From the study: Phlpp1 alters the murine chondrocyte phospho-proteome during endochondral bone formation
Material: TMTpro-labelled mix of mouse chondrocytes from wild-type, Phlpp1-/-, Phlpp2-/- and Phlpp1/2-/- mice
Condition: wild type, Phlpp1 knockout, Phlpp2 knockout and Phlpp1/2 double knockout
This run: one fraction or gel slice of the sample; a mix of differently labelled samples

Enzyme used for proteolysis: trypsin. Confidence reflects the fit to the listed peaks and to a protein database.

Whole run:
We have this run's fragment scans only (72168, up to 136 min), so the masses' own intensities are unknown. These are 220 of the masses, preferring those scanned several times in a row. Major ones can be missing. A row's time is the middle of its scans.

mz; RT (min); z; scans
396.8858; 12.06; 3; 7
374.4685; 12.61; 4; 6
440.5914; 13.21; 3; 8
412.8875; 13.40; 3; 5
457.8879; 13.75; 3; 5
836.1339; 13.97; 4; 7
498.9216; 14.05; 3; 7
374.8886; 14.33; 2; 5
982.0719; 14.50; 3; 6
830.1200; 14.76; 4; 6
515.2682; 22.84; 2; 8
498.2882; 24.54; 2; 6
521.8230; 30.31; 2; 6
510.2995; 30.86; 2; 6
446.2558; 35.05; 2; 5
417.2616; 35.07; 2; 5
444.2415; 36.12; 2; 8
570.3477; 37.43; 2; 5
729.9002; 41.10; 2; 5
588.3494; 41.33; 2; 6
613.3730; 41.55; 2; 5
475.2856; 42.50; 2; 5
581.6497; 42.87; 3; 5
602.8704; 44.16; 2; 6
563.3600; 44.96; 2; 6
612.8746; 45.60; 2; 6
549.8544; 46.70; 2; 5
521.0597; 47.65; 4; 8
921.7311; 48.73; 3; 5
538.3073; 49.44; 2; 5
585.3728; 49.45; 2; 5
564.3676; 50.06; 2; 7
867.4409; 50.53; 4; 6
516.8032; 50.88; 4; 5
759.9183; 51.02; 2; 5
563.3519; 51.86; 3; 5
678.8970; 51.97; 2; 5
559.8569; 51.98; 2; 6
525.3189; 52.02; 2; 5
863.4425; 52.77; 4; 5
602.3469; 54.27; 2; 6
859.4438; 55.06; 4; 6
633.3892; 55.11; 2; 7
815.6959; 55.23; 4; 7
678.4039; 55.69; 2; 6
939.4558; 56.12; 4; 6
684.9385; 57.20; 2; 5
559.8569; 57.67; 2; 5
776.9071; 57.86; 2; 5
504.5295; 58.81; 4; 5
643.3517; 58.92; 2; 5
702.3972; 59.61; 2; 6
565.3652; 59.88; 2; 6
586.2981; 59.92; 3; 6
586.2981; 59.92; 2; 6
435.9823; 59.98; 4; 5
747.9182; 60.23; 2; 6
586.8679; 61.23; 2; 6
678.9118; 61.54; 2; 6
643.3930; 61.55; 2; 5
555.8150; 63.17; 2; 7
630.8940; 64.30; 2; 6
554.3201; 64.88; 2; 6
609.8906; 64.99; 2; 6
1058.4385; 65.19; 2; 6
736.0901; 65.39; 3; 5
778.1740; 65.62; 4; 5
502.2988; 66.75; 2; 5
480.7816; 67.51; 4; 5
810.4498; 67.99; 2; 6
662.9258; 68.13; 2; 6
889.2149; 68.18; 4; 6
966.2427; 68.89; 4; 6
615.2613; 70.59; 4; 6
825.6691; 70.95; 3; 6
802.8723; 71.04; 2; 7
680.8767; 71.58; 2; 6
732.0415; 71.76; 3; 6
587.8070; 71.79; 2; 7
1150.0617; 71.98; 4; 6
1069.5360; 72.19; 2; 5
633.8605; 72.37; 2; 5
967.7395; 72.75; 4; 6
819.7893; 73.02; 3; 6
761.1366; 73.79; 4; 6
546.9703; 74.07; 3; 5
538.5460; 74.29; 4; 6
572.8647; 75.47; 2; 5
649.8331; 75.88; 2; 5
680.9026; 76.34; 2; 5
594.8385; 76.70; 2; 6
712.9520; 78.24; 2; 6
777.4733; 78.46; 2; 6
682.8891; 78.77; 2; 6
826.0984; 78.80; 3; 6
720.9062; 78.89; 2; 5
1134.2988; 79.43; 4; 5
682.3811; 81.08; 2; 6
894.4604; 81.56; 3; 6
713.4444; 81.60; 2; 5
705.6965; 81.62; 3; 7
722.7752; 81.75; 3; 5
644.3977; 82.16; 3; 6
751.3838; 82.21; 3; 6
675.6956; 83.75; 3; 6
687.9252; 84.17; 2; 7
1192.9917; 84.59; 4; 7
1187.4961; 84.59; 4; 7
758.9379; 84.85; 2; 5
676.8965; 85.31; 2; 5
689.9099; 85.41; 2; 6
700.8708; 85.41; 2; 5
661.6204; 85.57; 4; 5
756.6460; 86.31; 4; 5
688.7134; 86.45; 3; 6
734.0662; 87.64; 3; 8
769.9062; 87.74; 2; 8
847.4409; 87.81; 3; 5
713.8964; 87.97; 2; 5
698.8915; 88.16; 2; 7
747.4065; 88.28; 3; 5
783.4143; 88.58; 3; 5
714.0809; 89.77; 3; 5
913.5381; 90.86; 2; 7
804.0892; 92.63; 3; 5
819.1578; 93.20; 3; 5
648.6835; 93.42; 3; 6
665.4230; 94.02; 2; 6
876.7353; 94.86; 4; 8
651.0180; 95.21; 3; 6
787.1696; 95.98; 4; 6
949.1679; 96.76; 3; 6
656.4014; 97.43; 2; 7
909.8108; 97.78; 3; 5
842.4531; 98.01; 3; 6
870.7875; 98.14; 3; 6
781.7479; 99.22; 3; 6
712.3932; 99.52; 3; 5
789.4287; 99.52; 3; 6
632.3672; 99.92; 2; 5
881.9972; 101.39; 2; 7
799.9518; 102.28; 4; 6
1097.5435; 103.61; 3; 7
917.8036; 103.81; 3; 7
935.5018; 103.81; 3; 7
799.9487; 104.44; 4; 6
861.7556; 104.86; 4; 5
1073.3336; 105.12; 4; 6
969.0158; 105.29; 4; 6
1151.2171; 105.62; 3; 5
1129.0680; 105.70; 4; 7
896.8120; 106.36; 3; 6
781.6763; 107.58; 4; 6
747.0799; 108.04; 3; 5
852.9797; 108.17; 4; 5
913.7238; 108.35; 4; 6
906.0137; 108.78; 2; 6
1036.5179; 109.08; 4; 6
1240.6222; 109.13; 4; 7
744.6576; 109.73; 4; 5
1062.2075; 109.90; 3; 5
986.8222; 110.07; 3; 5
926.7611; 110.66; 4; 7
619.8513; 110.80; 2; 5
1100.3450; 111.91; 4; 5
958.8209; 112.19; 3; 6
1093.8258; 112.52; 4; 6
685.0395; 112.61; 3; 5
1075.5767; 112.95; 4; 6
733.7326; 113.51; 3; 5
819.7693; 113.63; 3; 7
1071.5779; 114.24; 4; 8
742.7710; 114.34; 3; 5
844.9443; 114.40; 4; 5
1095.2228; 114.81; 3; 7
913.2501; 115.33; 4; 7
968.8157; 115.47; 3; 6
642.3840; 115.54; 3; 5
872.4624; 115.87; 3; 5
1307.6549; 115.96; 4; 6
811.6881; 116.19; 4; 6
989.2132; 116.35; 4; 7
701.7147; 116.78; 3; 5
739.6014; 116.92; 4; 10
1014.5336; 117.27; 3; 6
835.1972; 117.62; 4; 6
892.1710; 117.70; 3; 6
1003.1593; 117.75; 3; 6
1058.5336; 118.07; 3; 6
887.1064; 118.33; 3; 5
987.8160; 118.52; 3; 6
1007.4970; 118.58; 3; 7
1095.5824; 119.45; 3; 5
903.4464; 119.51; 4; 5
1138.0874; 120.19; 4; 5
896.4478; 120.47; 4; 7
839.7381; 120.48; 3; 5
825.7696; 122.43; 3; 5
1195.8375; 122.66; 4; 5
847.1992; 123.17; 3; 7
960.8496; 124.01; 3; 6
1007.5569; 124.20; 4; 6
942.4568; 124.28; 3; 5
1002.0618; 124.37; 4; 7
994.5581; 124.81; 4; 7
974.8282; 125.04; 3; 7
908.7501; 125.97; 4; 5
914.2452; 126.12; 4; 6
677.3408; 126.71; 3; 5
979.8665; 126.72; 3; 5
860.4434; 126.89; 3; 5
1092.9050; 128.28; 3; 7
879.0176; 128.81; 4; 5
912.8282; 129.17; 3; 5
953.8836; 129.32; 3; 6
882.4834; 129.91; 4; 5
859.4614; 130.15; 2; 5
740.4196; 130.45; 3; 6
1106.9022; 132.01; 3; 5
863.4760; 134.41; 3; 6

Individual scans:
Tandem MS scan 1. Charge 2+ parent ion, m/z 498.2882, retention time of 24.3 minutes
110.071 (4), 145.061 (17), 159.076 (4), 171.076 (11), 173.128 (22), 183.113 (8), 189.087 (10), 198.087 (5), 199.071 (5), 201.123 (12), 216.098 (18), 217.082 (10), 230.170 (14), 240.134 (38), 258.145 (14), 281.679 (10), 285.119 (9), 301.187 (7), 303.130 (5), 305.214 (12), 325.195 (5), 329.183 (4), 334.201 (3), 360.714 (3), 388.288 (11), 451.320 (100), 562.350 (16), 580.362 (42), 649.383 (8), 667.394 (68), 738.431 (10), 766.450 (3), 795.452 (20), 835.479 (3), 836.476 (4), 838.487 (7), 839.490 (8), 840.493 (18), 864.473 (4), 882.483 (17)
Match: ISGASEK[TMTpro]
Confidence: confident, 99%
Alternative assignments: none in contention
From: Glutamate dehydrogenase 1, mitochondrial (Glud1, P26443)
Fragment annotation:
110.071 4 n/a
145.061 17 int SG
159.076 4 int AS
171.076 11 n/a
173.128 22 a2
183.113 8 b2-H2O
189.087 10 int SE-CO
198.087 5 int SGA-H2O
199.071 5 int SE-H2O
201.123 12 b2
216.098 18 int SGA
217.082 10 int SE
230.170 14 n/a
240.134 38 b3-H2O
258.145 14 b3
281.679 10 n/a
285.119 9 n/a
301.187 7 a4
303.130 5 int SGAS
305.214 12 intact tag
325.195 5 n/a
329.183 4 b4
334.201 3 n/a
360.714 3 y4-H2O²⁺
388.288 11 n/a
451.320 100 y1
562.350 16 y2-H2O
580.362 42 y2
649.383 8 y3-H2O
667.394 68 y3
738.431 10 y4
766.450 3 n/a
795.452 20 y5
835.479 3 n/a
836.476 4 n/a
838.487 7 n/a
839.490 8 n/a
840.493 18 n/a
864.473 4 y6-H2O
882.483 17 y6

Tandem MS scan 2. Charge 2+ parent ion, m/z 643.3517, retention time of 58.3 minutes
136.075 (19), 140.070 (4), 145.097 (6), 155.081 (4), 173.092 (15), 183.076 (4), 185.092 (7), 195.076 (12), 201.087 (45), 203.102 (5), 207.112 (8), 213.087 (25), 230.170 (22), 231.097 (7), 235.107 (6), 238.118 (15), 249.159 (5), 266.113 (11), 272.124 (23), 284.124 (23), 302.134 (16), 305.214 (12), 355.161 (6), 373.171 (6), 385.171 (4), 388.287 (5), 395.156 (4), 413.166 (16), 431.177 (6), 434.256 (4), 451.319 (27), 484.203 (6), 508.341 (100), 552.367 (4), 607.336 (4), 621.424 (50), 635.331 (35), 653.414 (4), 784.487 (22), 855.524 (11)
Match: ETAEAYLGK[TMTpro]
Confidence: confident, 99%
Alternative assignments: none in contention
From: Endoplasmic reticulum chaperone BiP (Hspa5, P20029)
Fragment annotation:
136.075 19 immonium Y
140.070 4 n/a
145.097 6 int TA-CO
155.081 4 int TA-H2O
173.092 15 int TA
183.076 4 int AE-H2O
185.092 7 n/a
195.076 12 n/a
201.087 45 int AE
203.102 5 a2
207.112 8 int AY-CO
213.087 25 b2-H2O
230.170 22 n/a
231.097 7 b2
235.107 6 int AY
238.118 15 n/a
249.159 5 n/a
266.113 11 n/a
272.124 23 int AEA
284.124 23 b3-H2O
302.134 16 b3
305.214 12 intact tag
355.161 6 n/a
373.171 6 int TAEA
385.171 4 n/a
388.287 5 n/a
395.156 4 n/a
413.166 16 b4-H2O
431.177 6 b4
434.256 4 n/a
451.319 27 y1
484.203 6 b5-H2O
508.341 100 y2
552.367 4 n/a
607.336 4 n/a
621.424 50 y3
635.331 35 n/a
653.414 4 n/a
784.487 22 y4
855.524 11 y5

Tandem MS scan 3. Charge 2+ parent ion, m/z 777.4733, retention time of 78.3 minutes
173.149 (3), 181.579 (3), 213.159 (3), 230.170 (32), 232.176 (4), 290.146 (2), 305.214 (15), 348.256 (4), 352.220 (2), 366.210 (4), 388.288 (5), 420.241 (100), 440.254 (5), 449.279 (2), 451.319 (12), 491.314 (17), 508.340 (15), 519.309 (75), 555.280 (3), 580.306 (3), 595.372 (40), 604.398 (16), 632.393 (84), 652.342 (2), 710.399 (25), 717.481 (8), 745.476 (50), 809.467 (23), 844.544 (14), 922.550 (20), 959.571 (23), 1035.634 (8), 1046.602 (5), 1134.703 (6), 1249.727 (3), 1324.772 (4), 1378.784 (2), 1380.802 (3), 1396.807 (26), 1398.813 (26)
Match: [TMTpro]-DVIIVDSGK[TMTpro]
Confidence: confident, 99%
Alternative assignments: none in contention
From: Peptidyl-prolyl cis-trans isomerase B (Ppib, P24369)
Fragment annotation:
173.149 3 n/a
181.579 3 n/a
213.159 3 int VI
230.170 32 n/a
232.176 4 n/a
290.146 2 n/a
305.214 15 intact tag
348.256 4 n/a
352.220 2 n/a
366.210 4 n/a
388.288 5 n/a
420.241 100 b1
440.254 5 n/a
449.279 2 n/a
451.319 12 y1
491.314 17 a2
508.340 15 y2
519.309 75 b2
555.280 3 n/a
580.306 3 n/a
595.372 40 y3
604.398 16 a3
632.393 84 b3
652.342 2 n/a
710.399 25 y4
717.481 8 a4
745.476 50 b4
809.467 23 y5
844.544 14 b5
922.550 20 y6
959.571 23 b6
1035.634 8 y7
1046.602 5 b7
1134.703 6 y8
1249.727 3 n/a
1324.772 4 n/a
1378.784 2 n/a
1380.802 3 n/a
1396.807 26 n/a
1398.813 26 n/a

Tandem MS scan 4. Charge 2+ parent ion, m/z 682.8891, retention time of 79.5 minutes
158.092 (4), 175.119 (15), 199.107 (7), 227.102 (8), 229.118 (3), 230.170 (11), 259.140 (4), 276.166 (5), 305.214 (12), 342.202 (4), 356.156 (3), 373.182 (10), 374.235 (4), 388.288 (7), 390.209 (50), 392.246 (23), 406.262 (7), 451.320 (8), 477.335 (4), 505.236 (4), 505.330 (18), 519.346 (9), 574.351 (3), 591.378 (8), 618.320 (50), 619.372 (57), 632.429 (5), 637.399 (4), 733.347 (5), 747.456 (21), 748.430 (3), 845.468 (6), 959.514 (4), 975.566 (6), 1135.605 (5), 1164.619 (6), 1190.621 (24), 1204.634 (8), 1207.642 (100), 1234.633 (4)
Match: [TMTpro]-TLLDIDNTR
Confidence: confident, 99%
Alternative assignments: none in contention
From: Keratin, type I cytoskeletal 9 (KRT9, P35527, Homo sapiens) (or a close relative), a common contaminant
Fragment annotation:
158.092 4 y1-NH3
175.119 15 y1
199.107 7 n/a
227.102 8 n/a
229.118 3 n/a
230.170 11 n/a
259.140 4 y2-NH3
276.166 5 y2
305.214 12 intact tag
342.202 4 int LLD
356.156 3 n/a
373.182 10 y3-NH3
374.235 4 n/a
388.288 7 n/a
390.209 50 y3
392.246 23 n/a
406.262 7 b1
451.320 8 n/a
477.335 4 n/a
505.236 4 y4
505.330 18 n/a
519.346 9 b2
574.351 3 n/a
591.378 8 n/a
618.320 50 y5
619.372 57 n/a
632.429 5 b3
637.399 4 n/a
733.347 5 y6
747.456 21 b4
748.430 3 n/a
845.468 6 n/a
959.514 4 y8
975.566 6 b6
1135.605 5 n/a
1164.619 6 n/a
1190.621 24 n/a
1204.634 8 n/a
1207.642 100 n/a
1234.633 4 n/a

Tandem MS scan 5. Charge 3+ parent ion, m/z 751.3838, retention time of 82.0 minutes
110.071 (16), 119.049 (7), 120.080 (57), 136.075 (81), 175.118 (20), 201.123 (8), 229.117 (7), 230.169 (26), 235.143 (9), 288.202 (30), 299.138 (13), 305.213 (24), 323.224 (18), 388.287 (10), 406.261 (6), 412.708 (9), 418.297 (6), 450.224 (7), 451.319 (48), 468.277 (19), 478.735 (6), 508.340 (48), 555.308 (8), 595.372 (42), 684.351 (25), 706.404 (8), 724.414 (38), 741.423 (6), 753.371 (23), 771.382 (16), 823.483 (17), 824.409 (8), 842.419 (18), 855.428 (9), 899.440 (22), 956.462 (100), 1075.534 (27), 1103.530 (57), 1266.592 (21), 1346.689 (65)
Match: [TMTpro]-YSESAGGFYYVESGK[TMTpro]
Confidence: confident, 99%
Alternative assignments: none in contention
From: Nuclear pore complex protein Nup160 (Nup160, Q9Z0W3)
Fragment annotation:
110.071 16 n/a
119.049 7 n/a
120.080 57 immonium F
136.075 81 immonium Y
175.118 20 n/a
201.123 8 int VE-CO
229.117 7 int VE
230.169 26 n/a
235.143 9 n/a
288.202 30 n/a
299.138 13 n/a
305.213 24 intact tag
323.224 18 n/a
388.287 10 n/a
406.261 6 n/a
412.708 9 n/a
418.297 6 n/a
450.224 7 n/a
451.319 48 y1
468.277 19 b1
478.735 6 n/a
508.340 48 y2
555.308 8 b2
595.372 42 y3
684.351 25 b3
706.404 8 y4-H2O
724.414 38 y4
741.423 6 n/a
753.371 23 b4-H2O
771.382 16 b4
823.483 17 y5
824.409 8 b5-H2O
842.419 18 b5
855.428 9 n/a
899.440 22 b6
956.462 100 b7
1075.534 27 a8
1103.530 57 b8
1266.592 21 b9
1346.689 65 n/a

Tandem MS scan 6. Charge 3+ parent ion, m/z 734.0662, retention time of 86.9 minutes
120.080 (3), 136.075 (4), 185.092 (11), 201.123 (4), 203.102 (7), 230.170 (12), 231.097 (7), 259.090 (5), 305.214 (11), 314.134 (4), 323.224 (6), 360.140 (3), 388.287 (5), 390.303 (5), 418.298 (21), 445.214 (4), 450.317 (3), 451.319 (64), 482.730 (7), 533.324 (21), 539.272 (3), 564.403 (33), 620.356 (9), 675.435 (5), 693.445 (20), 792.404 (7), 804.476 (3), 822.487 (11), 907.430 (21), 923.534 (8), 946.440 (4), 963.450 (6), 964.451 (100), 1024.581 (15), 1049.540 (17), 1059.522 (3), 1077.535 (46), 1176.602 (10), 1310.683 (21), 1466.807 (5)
Match: [TMTpro]-IDSDGDGLVTTEELK[TMTpro]
Confidence: confident, 99%
Alternative assignments: none in contention
From: Reticulocalbin-1 (Rcn1, Q05186)
Fragment annotation:
120.080 3 n/a
136.075 4 n/a
185.092 11 int TT-H2O
201.123 4 int VT
203.102 7 int TT
230.170 12 n/a
231.097 7 int TE
259.090 5 int EE
305.214 11 intact tag
314.134 4 n/a
323.224 6 n/a
360.140 3 int TEE
388.287 5 n/a
390.303 5 a1
418.298 21 b1
445.214 4 n/a
450.317 3 n/a
451.319 64 y1
482.730 7 n/a
533.324 21 b2
539.272 3 n/a
564.403 33 y2
620.356 9 b3
675.435 5 y3-H2O
693.445 20 y3
792.404 7 b5
804.476 3 y4-H2O
822.487 11 y4
907.430 21 b6
923.534 8 y5
946.440 4 b7-H2O
963.450 6 n/a
964.451 100 b7
1024.581 15 y6
1049.540 17 a8
1059.522 3 b8-H2O
1077.535 46 b8
1176.602 10 b9
1310.683 21 n/a
1466.807 5 n/a

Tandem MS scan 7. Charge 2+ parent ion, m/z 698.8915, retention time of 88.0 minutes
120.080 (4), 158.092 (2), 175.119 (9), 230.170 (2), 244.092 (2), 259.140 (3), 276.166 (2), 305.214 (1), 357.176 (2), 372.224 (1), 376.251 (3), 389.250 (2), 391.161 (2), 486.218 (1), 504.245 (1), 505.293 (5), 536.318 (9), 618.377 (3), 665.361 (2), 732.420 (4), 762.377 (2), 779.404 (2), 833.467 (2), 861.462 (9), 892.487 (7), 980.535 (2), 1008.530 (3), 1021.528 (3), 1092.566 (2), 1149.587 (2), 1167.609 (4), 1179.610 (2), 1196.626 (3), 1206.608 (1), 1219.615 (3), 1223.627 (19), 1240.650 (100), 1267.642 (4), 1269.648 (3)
Match: [TMTpro]-AELNEFLTR
Confidence: confident, 99%
Alternative assignments: none in contention
From: Small ribosomal subunit protein uS3 (Rps3, P62908)
Fragment annotation:
120.080 4 immonium F
158.092 2 y1-NH3
175.119 9 y1
230.170 2 n/a
244.092 2 n/a
259.140 3 y2-NH3
276.166 2 y2
305.214 1 intact tag
357.176 2 int ELN
372.224 1 y3-NH3
376.251 3 b1
389.250 2 y3
391.161 2 int NEF
486.218 1 int ELNE
504.245 1 int LNEF
505.293 5 b2
536.318 9 y4
618.377 3 b3
665.361 2 y5
732.420 4 b4
762.377 2 y6-NH3
779.404 2 y6
833.467 2 a5
861.462 9 b5
892.487 7 y7
980.535 2 a6
1008.530 3 b6
1021.528 3 y8
1092.566 2 n/a
1149.587 2 n/a
1167.609 4 n/a
1179.610 2 n/a
1196.626 3 n/a
1206.608 1 n/a
1219.615 3 n/a
1223.627 19 n/a
1240.650 100 n/a
1267.642 4 n/a
1269.648 3 n/a

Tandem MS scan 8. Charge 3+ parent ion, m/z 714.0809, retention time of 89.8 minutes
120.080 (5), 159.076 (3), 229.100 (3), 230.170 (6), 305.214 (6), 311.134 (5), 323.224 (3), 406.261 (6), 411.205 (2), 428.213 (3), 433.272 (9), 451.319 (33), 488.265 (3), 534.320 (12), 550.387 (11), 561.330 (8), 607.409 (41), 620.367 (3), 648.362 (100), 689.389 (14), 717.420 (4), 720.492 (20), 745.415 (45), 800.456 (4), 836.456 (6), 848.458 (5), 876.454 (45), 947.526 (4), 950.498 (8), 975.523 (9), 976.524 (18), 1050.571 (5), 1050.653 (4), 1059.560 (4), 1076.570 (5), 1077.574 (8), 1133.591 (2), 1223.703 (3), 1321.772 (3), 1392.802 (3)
Match: [TMTpro]-TQNPMVTGTSVLGVK[TMTpro]
Confidence: confident, 99%
Alternative assignments: none in contention
From: Proteasome subunit beta type-4 (Psmb4, P99026)
Fragment annotation:
120.080 5 n/a
159.076 3 int TG
229.100 3 int PM
230.170 6 n/a
305.214 6 intact tag
311.134 5 n/a
323.224 3 n/a
406.261 6 b1
411.205 2 n/a
428.213 3 n/a
433.272 9 n/a
451.319 33 y1
488.265 3 n/a
534.320 12 b2
550.387 11 y2
561.330 8 n/a
607.409 41 y3
620.367 3 a3
648.362 100 b3
689.389 14 n/a
717.420 4 a4
720.492 20 y4
745.415 45 b4
800.456 4 n/a
836.456 6 n/a
848.458 5 a5
876.454 45 b5
947.526 4 a6
950.498 8 n/a
975.523 9 b6
976.524 18 n/a
1050.571 5 n/a
1050.653 4 n/a
1059.560 4 n/a
1076.570 5 b7
1077.574 8 n/a
1133.591 2 b8
1223.703 3 n/a
1321.772 3 n/a
1392.802 3 n/a

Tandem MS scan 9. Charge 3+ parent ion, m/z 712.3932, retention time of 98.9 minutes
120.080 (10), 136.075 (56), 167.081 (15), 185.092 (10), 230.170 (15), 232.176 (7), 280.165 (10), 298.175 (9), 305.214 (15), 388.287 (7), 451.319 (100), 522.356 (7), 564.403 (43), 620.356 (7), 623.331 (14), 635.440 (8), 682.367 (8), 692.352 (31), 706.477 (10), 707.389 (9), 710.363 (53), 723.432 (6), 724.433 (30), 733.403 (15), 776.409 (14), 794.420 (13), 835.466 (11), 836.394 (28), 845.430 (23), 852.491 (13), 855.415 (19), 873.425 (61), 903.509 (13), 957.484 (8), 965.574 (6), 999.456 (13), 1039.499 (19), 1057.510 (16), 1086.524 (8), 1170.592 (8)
Match: [TMTpro]-SSGSSYPSLLQC[Carbamidomethyl]LK[TMTpro]
Confidence: confident, 99%
Alternative assignments: none in contention
From: Trypsin (P00761, Sus scrofa), a common contaminant
Fragment annotation:
120.080 10 n/a
136.075 56 immonium Y
167.081 15 int PS-H2O
185.092 10 int PS
230.170 15 n/a
232.176 7 n/a
280.165 10 int PSL-H2O
298.175 9 int PSL
305.214 15 intact tag
388.287 7 n/a
451.319 100 y1
522.356 7 n/a
564.403 43 y2
620.356 7 n/a
623.331 14 b4
635.440 8 n/a
682.367 8 a5
692.352 31 b5-H2O
706.477 10 n/a
707.389 9 n/a
710.363 53 b5
723.432 6 n/a
724.433 30 y3
733.403 15 n/a
776.409 14 n/a
794.420 13 n/a
835.466 11 y4-NH3
836.394 28 n/a
845.430 23 a6
852.491 13 y4
855.415 19 b6-H2O
873.425 61 b6
903.509 13 n/a
957.484 8 n/a
965.574 6 y5
999.456 13 n/a
1039.499 19 b8-H2O
1057.510 16 b8
1086.524 8 n/a
1170.592 8 b9
Probably co-isolated: [TMTpro]-DSISSYETQIAALK[TMTpro]/3 at m/z 712.07, with 620.356 = b3, 635.440 = y3, 706.477 = y4, 707.389 = b4, 794.420 = b5, 957.484 = b6, 1086.524 = b7

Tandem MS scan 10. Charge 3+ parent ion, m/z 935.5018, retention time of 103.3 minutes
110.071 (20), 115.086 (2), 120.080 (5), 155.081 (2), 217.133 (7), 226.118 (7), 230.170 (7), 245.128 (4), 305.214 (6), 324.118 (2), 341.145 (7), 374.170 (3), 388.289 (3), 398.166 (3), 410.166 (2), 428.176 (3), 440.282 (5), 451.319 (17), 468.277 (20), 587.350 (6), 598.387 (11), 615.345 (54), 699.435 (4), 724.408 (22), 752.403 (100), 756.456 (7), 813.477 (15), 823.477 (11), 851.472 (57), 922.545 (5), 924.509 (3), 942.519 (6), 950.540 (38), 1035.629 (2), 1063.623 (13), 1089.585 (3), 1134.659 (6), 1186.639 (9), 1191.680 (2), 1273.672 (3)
Match: [TMTpro]-YFHVVIAGPQDSPFEGGTFK[TMTpro]
Confidence: confident, 99%
Alternative assignments: none in contention
From: Ubiquitin-conjugating enzyme E2 N (Ube2n, P61089)
Fragment annotation:
110.071 20 immonium H
115.086 2 n/a
120.080 5 immonium F
155.081 2 int GP
217.133 7 int PF-CO
226.118 7 int PQ
230.170 7 n/a
245.128 4 int PF
305.214 6 intact tag
324.118 2 n/a
341.145 7 int PQD
374.170 3 int PFE
388.289 3 n/a
398.166 3 int GPQD
410.166 2 n/a
428.176 3 int PQDS
440.282 5 a1
451.319 17 y1
468.277 20 b1
587.350 6 a2
598.387 11 y2
615.345 54 b2
699.435 4 y3
724.408 22 a3
752.403 100 b3
756.456 7 y4
813.477 15 y5
823.477 11 a4
851.472 57 b4
922.545 5 a5
924.509 3 y6-H2O
942.519 6 y6
950.540 38 b5
1035.629 2 a6
1063.623 13 b6
1089.585 3 y7
1134.659 6 b7
1186.639 9 y8
1191.680 2 b8
1273.672 3 y9

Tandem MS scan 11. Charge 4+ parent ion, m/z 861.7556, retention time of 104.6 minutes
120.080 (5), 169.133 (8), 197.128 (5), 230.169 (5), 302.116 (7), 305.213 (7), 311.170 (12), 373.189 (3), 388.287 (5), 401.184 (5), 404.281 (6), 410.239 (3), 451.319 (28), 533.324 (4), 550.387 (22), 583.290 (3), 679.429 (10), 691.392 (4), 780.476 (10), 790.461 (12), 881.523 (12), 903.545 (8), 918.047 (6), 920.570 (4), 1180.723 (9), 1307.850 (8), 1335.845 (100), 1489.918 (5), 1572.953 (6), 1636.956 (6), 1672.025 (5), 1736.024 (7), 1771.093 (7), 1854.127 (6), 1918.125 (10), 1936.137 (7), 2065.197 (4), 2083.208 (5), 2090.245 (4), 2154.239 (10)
Match: [TMTpro]-VETGVLK[TMTpro]PGM[Oxidation]VVTFAPVNVTTEVK[TMTpro]
Confidence: confident, 99%
Alternative assignments: none in contention
From: Elongation factor 1-alpha 1 (Eef1a1, P10126)
Fragment annotation:
120.080 5 immonium F
169.133 8 int PV-CO
197.128 5 int PV
230.169 5 n/a
302.116 7 int PGM[Oxidation]
305.213 7 intact tag
311.170 12 int PVN
373.189 3 n/a
388.287 5 n/a
401.184 5 int PGM[Oxidation]V
404.281 6 b1
410.239 3 int PVNV
451.319 28 y1
533.324 4 b2
550.387 22 y2
583.290 3 n/a
679.429 10 y3
691.392 4 b4
780.476 10 y4
790.461 12 b5
881.523 12 y5
903.545 8 b6
918.047 6 b12²⁺
920.570 4 n/a
1180.723 9 n/a
1307.850 8 a7
1335.845 100 b7
1489.918 5 b9
1572.953 6 b10-CH4SO
1636.956 6 b10
1672.025 5 b11-CH4SO
1736.024 7 b11
1771.093 7 b12-CH4SO
1854.127 6 n/a
1918.125 10 b13-H2O
1936.137 7 b13
2065.197 4 b14-H2O
2083.208 5 b14
2090.245 4 b15-CH4SO
2154.239 10 b15

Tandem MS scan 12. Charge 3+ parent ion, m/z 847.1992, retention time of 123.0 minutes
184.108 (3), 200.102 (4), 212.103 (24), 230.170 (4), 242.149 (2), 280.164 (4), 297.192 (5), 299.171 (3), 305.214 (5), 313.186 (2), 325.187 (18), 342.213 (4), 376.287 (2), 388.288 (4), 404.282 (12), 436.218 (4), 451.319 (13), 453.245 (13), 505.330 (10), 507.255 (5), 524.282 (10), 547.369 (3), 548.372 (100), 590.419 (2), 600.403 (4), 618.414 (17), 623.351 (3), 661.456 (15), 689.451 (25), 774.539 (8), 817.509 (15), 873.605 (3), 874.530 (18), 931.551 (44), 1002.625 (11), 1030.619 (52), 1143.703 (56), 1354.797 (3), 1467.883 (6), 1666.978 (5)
Match: [TMTpro]-VTIAQGGVLPNIQAVLLPK[TMTpro]
Confidence: confident, 99%
Alternative assignments: none in contention
From: Histone H2A type 1-B (H2ac4, C0HKE1) (or a close relative)
Fragment annotation:
184.108 3 int PN-CO
200.102 4 int AQ
212.103 24 int PN
230.170 4 n/a
242.149 2 int IQ
280.164 4 n/a
297.192 5 n/a
299.171 3 int QAV
305.214 5 intact tag
313.186 2 int IAQ
325.187 18 int LPN
342.213 4 n/a
376.287 2 a1
388.288 4 n/a
404.282 12 b1
436.218 4 n/a
451.319 13 y1
453.245 13 int PNIQ
505.330 10 b2
507.255 5 n/a
524.282 10 int PNIQA
547.369 3 n/a
548.372 100 y2
590.419 2 a3
600.403 4 b3-H2O
618.414 17 b3
623.351 3 int PNIQAV
661.456 15 y3
689.451 25 b4
774.539 8 y4
817.509 15 b5
873.605 3 y5
874.530 18 b6
931.551 44 b7
1002.625 11 a8
1030.619 52 b8
1143.703 56 b9
1354.797 3 b11
1467.883 6 b12
1666.978 5 b14

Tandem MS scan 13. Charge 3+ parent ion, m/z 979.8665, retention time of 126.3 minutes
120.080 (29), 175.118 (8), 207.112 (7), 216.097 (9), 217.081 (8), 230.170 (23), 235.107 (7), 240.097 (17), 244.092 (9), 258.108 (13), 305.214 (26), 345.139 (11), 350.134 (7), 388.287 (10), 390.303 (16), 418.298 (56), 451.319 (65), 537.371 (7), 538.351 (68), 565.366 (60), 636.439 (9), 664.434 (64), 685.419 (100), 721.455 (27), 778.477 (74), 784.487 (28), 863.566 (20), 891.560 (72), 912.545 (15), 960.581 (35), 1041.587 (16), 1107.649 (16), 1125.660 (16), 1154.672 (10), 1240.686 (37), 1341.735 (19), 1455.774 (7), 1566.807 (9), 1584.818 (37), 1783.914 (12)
Match: [TMTpro]-LFVGGLSFDTNEQALEQVFSK[TMTpro]
Confidence: confident, 99%
Alternative assignments: none in contention
From: Cold-inducible RNA-binding protein (Cirbp, P60824)
Fragment annotation:
120.080 29 immonium F
175.118 8 n/a
207.112 7 int SF-CO
216.097 9 int TN
217.081 8 int DT
230.170 23 n/a
235.107 7 int SF
240.097 17 int EQ-H2O
244.092 9 int NE
258.108 13 int EQ
305.214 26 intact tag
345.139 11 int TNE
350.134 7 int SFD
388.287 10 n/a
390.303 16 a1
418.298 56 b1
451.319 65 y1
537.371 7 a2
538.351 68 y2
565.366 60 b2
636.439 9 a3
664.434 64 b3
685.419 100 y3
721.455 27 b4
778.477 74 b5
784.487 28 y4
863.566 20 a6
891.560 72 b6
912.545 15 y5
960.581 35 b7-H2O
1041.587 16 y6
1107.649 16 b8-H2O
1125.660 16 b8
1154.672 10 y7
1240.686 37 b9
1341.735 19 b10
1455.774 7 b11
1566.807 9 b12-H2O
1584.818 37 b12
1783.914 12 b14

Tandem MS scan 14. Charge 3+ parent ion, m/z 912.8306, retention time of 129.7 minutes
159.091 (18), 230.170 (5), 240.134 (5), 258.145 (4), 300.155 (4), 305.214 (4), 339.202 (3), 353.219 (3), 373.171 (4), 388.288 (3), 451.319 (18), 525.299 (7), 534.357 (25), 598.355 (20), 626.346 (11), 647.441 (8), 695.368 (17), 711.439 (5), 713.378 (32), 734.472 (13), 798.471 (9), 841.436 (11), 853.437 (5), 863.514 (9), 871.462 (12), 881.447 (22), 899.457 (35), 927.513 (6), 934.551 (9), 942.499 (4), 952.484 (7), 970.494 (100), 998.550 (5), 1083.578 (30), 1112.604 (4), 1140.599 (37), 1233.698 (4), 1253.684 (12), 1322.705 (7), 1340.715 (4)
Match: [TMTpro]-GYTSWAIGLSVADLAESIM[Oxidation]K[TMTpro]
Confidence: confident, 99%
Alternative assignments: none in contention
From: L-lactate dehydrogenase A chain (Ldha, P06151)
Fragment annotation:
159.091 18 immonium W
230.170 5 n/a
240.134 5 int GLS-H2O
258.145 4 int GLS
300.155 4 int ADL
305.214 4 intact tag
339.202 3 n/a
353.219 3 n/a
373.171 4 int SVAD
388.288 3 n/a
451.319 18 y1
525.299 7 b2
534.357 25 y2-CH4SO
598.355 20 y2
626.346 11 b3
647.441 8 y3-CH4SO
695.368 17 b4-H2O
711.439 5 y3
713.378 32 b4
734.472 13 y4-CH4SO
798.471 9 y4
841.436 11 n/a
853.437 5 n/a
863.514 9 y5-CH4SO
871.462 12 a5
881.447 22 b5-H2O
899.457 35 b5
927.513 6 y5
934.551 9 y6-CH4SO
942.499 4 a6
952.484 7 b6-H2O
970.494 100 b6
998.550 5 y6
1083.578 30 b7
1112.604 4 a8
1140.599 37 b8
1233.698 4 y9-CH4SO
1253.684 12 b9
1322.705 7 b10-H2O
1340.715 4 b10

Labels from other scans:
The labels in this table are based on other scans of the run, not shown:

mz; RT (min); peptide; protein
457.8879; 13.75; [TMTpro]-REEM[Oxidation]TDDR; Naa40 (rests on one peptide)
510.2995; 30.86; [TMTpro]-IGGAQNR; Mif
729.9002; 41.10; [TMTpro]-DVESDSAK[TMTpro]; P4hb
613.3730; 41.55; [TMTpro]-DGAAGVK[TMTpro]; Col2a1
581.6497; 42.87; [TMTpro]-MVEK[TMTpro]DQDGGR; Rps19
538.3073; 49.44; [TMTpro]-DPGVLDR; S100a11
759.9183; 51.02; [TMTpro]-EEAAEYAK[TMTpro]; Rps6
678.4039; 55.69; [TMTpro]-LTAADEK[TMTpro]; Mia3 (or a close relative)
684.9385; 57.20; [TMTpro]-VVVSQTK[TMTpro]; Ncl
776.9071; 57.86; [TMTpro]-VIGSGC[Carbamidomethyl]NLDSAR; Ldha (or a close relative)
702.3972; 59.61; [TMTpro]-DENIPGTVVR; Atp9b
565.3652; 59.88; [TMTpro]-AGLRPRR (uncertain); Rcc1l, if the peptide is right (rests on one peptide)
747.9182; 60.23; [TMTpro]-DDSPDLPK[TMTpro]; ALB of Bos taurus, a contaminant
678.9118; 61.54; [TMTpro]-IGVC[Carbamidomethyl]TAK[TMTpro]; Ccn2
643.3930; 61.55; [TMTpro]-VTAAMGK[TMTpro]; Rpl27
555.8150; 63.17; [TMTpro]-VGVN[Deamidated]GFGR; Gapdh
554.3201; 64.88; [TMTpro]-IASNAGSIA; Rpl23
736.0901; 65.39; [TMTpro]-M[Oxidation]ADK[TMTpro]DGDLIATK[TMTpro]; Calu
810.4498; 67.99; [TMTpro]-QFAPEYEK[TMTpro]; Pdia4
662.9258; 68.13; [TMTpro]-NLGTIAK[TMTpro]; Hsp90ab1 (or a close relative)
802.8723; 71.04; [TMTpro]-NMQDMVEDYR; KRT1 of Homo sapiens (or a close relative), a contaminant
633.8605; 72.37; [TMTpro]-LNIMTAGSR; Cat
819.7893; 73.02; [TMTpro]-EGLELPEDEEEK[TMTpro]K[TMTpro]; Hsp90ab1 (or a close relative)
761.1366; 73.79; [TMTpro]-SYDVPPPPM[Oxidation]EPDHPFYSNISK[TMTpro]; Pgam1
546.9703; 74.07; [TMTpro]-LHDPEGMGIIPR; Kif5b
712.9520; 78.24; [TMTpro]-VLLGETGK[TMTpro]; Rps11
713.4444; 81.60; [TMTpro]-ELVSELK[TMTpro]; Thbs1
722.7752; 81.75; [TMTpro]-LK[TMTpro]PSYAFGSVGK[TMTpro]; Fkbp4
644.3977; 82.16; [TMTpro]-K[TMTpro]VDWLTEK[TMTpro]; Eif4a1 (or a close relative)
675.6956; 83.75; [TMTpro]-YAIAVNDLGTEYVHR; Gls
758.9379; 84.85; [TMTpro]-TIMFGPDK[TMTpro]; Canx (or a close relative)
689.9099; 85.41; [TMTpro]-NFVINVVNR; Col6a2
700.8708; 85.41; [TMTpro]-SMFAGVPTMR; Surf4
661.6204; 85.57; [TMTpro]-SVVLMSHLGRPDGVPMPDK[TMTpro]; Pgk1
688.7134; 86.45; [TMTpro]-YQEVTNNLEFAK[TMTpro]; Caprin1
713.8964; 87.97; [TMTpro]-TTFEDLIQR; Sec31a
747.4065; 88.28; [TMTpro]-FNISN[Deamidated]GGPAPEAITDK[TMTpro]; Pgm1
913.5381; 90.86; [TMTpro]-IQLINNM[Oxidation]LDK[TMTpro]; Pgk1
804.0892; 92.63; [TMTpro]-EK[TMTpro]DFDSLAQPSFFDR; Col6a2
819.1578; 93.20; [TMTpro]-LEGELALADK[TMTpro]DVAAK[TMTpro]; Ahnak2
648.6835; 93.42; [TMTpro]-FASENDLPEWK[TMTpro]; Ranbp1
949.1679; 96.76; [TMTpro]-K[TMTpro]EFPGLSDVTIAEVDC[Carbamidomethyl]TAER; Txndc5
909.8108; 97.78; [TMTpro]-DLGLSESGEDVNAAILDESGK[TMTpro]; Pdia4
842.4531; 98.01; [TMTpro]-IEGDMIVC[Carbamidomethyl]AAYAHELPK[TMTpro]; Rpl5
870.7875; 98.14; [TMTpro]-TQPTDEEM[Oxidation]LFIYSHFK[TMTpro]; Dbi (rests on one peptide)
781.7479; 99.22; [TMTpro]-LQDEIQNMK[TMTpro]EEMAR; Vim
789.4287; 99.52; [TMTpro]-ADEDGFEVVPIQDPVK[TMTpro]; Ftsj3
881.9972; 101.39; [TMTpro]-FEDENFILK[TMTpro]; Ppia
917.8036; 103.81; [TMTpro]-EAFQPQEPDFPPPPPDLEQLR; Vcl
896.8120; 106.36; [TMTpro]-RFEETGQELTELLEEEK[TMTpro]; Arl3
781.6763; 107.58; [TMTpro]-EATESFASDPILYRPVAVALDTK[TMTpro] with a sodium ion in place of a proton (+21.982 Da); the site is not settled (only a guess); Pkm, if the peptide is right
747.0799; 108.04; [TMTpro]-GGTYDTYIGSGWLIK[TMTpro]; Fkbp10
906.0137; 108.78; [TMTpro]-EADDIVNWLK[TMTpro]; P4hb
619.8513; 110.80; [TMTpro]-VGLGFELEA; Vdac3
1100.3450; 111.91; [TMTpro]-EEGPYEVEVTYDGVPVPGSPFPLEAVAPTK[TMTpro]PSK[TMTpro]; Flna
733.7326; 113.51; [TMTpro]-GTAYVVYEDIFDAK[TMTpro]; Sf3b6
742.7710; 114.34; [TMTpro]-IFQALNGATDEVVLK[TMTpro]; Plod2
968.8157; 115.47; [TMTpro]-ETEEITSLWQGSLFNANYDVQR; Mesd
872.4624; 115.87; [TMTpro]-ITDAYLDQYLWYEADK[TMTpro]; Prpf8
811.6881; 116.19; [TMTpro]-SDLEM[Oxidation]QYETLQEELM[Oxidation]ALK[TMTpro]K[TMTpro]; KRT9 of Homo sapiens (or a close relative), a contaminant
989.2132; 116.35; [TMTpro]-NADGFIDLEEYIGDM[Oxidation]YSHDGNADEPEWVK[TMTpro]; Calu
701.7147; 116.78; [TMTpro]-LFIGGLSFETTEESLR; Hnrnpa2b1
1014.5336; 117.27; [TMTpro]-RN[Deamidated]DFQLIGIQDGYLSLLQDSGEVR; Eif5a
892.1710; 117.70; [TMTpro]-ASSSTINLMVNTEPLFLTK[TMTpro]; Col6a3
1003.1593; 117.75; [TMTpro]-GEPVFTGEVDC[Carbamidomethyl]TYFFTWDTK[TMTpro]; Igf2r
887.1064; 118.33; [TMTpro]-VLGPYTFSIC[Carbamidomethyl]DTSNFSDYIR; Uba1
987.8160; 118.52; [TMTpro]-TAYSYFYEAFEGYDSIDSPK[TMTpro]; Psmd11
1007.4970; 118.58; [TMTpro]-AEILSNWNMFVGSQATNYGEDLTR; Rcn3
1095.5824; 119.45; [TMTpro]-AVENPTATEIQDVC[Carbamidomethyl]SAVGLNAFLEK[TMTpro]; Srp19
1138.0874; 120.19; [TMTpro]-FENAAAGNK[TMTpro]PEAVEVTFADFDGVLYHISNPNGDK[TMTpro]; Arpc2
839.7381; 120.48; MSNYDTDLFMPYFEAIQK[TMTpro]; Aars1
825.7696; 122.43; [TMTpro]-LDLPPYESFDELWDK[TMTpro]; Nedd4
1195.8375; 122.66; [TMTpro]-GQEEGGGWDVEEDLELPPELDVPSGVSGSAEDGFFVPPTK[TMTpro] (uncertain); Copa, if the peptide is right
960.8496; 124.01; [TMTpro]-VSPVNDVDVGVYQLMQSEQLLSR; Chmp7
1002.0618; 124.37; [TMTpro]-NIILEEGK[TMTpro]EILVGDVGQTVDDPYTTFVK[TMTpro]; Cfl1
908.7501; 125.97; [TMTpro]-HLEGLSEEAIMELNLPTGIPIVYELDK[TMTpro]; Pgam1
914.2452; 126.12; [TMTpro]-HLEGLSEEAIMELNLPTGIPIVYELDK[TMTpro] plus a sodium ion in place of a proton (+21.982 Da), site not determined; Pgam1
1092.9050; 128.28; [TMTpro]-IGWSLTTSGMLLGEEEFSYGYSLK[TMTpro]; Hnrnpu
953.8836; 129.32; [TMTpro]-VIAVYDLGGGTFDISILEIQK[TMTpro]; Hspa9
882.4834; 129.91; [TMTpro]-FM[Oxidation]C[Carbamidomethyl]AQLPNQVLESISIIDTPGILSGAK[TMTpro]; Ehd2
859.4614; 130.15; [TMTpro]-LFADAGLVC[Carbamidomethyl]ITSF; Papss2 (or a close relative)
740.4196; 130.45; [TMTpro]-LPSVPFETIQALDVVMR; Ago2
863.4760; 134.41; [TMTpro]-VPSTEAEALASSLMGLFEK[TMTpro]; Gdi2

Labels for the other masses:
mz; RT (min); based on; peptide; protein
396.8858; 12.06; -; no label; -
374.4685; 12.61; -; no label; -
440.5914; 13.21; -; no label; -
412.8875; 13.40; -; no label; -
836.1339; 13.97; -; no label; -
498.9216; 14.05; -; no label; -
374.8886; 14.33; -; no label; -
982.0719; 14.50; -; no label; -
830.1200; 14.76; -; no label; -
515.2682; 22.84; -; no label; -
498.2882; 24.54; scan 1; ISGASEK[TMTpro]; Glud1
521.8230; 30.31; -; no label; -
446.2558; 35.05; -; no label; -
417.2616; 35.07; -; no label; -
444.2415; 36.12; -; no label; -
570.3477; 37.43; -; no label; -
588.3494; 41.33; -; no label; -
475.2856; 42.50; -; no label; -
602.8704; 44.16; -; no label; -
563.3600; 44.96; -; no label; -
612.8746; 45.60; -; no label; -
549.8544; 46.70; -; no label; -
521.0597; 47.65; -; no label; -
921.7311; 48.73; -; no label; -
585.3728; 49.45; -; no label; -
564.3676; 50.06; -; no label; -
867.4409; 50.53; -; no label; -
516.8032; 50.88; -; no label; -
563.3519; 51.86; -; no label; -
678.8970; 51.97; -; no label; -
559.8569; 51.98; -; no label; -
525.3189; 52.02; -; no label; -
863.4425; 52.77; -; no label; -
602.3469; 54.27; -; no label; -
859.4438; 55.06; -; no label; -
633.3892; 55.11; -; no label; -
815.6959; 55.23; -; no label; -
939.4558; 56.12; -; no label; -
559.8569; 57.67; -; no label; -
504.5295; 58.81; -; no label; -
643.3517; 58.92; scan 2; ETAEAYLGK[TMTpro]; Hspa5
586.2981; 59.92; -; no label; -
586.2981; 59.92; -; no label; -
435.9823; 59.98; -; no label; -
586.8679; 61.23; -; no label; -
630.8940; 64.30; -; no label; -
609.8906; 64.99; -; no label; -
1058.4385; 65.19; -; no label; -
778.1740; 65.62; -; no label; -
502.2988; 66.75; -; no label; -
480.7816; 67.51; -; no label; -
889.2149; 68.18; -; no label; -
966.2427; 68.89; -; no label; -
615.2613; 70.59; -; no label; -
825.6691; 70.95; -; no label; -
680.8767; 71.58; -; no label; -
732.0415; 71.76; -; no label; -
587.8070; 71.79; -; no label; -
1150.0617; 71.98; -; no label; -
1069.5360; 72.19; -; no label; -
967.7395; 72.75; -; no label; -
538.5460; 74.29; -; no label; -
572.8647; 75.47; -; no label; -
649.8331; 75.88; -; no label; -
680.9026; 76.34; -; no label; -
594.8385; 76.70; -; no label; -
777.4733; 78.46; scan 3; [TMTpro]-DVIIVDSGK[TMTpro]; Ppib
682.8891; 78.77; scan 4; [TMTpro]-TLLDIDNTR; KRT9 of Homo sapiens (or a close relative), a contaminant
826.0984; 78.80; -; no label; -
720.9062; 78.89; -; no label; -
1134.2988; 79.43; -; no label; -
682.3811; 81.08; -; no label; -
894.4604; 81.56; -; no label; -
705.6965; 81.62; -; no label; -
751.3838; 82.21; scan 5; [TMTpro]-YSESAGGFYYVESGK[TMTpro]; Nup160
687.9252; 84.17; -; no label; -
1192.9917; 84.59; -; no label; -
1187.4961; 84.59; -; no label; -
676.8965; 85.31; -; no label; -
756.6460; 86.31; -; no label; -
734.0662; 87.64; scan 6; [TMTpro]-IDSDGDGLVTTEELK[TMTpro]; Rcn1
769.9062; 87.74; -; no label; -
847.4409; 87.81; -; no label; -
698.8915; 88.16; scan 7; [TMTpro]-AELNEFLTR; Rps3
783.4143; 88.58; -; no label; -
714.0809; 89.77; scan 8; [TMTpro]-TQNPMVTGTSVLGVK[TMTpro]; Psmb4
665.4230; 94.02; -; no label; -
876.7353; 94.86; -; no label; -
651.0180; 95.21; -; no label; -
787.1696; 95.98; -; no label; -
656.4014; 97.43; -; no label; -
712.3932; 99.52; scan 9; [TMTpro]-SSGSSYPSLLQC[Carbamidomethyl]LK[TMTpro]; Trypsin (P00761) of Sus scrofa, a contaminant
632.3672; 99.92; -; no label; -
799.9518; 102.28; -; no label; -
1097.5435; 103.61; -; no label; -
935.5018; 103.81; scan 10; [TMTpro]-YFHVVIAGPQDSPFEGGTFK[TMTpro]; Ube2n
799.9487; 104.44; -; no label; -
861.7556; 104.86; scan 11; [TMTpro]-VETGVLK[TMTpro]PGM[Oxidation]VVTFAPVNVTTEVK[TMTpro]; Eef1a1
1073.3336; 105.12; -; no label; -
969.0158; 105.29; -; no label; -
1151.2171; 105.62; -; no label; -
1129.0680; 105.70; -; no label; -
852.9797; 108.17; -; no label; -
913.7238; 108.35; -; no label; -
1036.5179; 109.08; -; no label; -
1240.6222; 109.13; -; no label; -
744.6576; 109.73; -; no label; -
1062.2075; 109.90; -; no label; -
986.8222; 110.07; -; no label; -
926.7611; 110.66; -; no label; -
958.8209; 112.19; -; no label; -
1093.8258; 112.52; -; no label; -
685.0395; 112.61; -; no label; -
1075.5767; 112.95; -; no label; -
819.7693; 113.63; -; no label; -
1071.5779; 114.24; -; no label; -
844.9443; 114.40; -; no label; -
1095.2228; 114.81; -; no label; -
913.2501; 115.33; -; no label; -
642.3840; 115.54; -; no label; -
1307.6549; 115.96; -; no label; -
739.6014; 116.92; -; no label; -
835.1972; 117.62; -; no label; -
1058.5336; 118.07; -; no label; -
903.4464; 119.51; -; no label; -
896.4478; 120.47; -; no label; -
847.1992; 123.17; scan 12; [TMTpro]-VTIAQGGVLPNIQAVLLPK[TMTpro]; H2ac4 (or a close relative)
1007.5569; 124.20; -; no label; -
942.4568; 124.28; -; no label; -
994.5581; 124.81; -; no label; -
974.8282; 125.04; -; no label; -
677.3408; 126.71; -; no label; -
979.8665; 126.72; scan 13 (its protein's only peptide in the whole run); [TMTpro]-LFVGGLSFDTNEQALEQVFSK[TMTpro]; Cirbp (rests on one peptide)
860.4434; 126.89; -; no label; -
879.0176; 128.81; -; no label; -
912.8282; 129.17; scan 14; [TMTpro]-GYTSWAIGLSVADLAESIM[Oxidation]K[TMTpro]; Ldha
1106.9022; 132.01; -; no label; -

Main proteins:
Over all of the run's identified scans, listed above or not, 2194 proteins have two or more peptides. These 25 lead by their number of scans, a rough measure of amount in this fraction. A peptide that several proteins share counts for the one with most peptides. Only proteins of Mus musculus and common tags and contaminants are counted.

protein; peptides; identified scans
Glyceraldehyde-3-phosphate dehydrogenase (Gapdh, P16858); 23; 143
Collagen alpha-3(VI) chain (Col6a3, E9PWQ3); 58; 131
Collagen alpha-1(II) chain (Col2a1, P28481); 54; 129
Actin, cytoplasmic 2 (Actg1, P63260); 30; 122
AHNAK nucleoprotein (Ahnak, E9Q616); 44; 100
Plectin (Plec, Q9QXS1); 50; 98
Vimentin (Vim, P20152); 30; 90
Heat shock protein HSP 90-beta (Hsp90ab1, P11499); 28; 85
Tubulin alpha-1B chain (Tuba1b, P05213) (or a close relative); 15; 82
Histone H2B type 1-C/E/G (H2bc4, Q6ZWY9) (or a close relative); 8; 82
Protein disulfide-isomerase (P4hb, P09103); 19; 80
Filamin-A (Flna, Q8BTM8); 33; 78
Elongation factor 1-alpha 1 (Eef1a1, P10126); 19; 77
Filamin-B (Flnb, Q80X90); 30; 76
Endoplasmic reticulum chaperone BiP (Hspa5, P20029); 28; 76
Fibronectin (Fn1, P11276); 29; 74
Alpha-enolase (Eno1, P17182); 18; 71
Pyruvate kinase PKM (Pkm, P52480); 23; 70
Ribosome-binding protein 1 (Rrbp1, Q99PL5); 28; 67
Albumin (ALB, P02769, Bos taurus), a common contaminant; 20; 66
Myosin-9 (Myh9, Q8VDD5); 29; 65
Heterogeneous nuclear ribonucleoprotein U (Hnrnpu, Q8VEK3); 24; 63
Histone H4 (H4c1, P62806); 8; 63
Cytoplasmic dynein 1 heavy chain 1 (Dync1h1, Q9JHU4); 36; 62
L-lactate dehydrogenase A chain (Ldha, P06151); 13; 59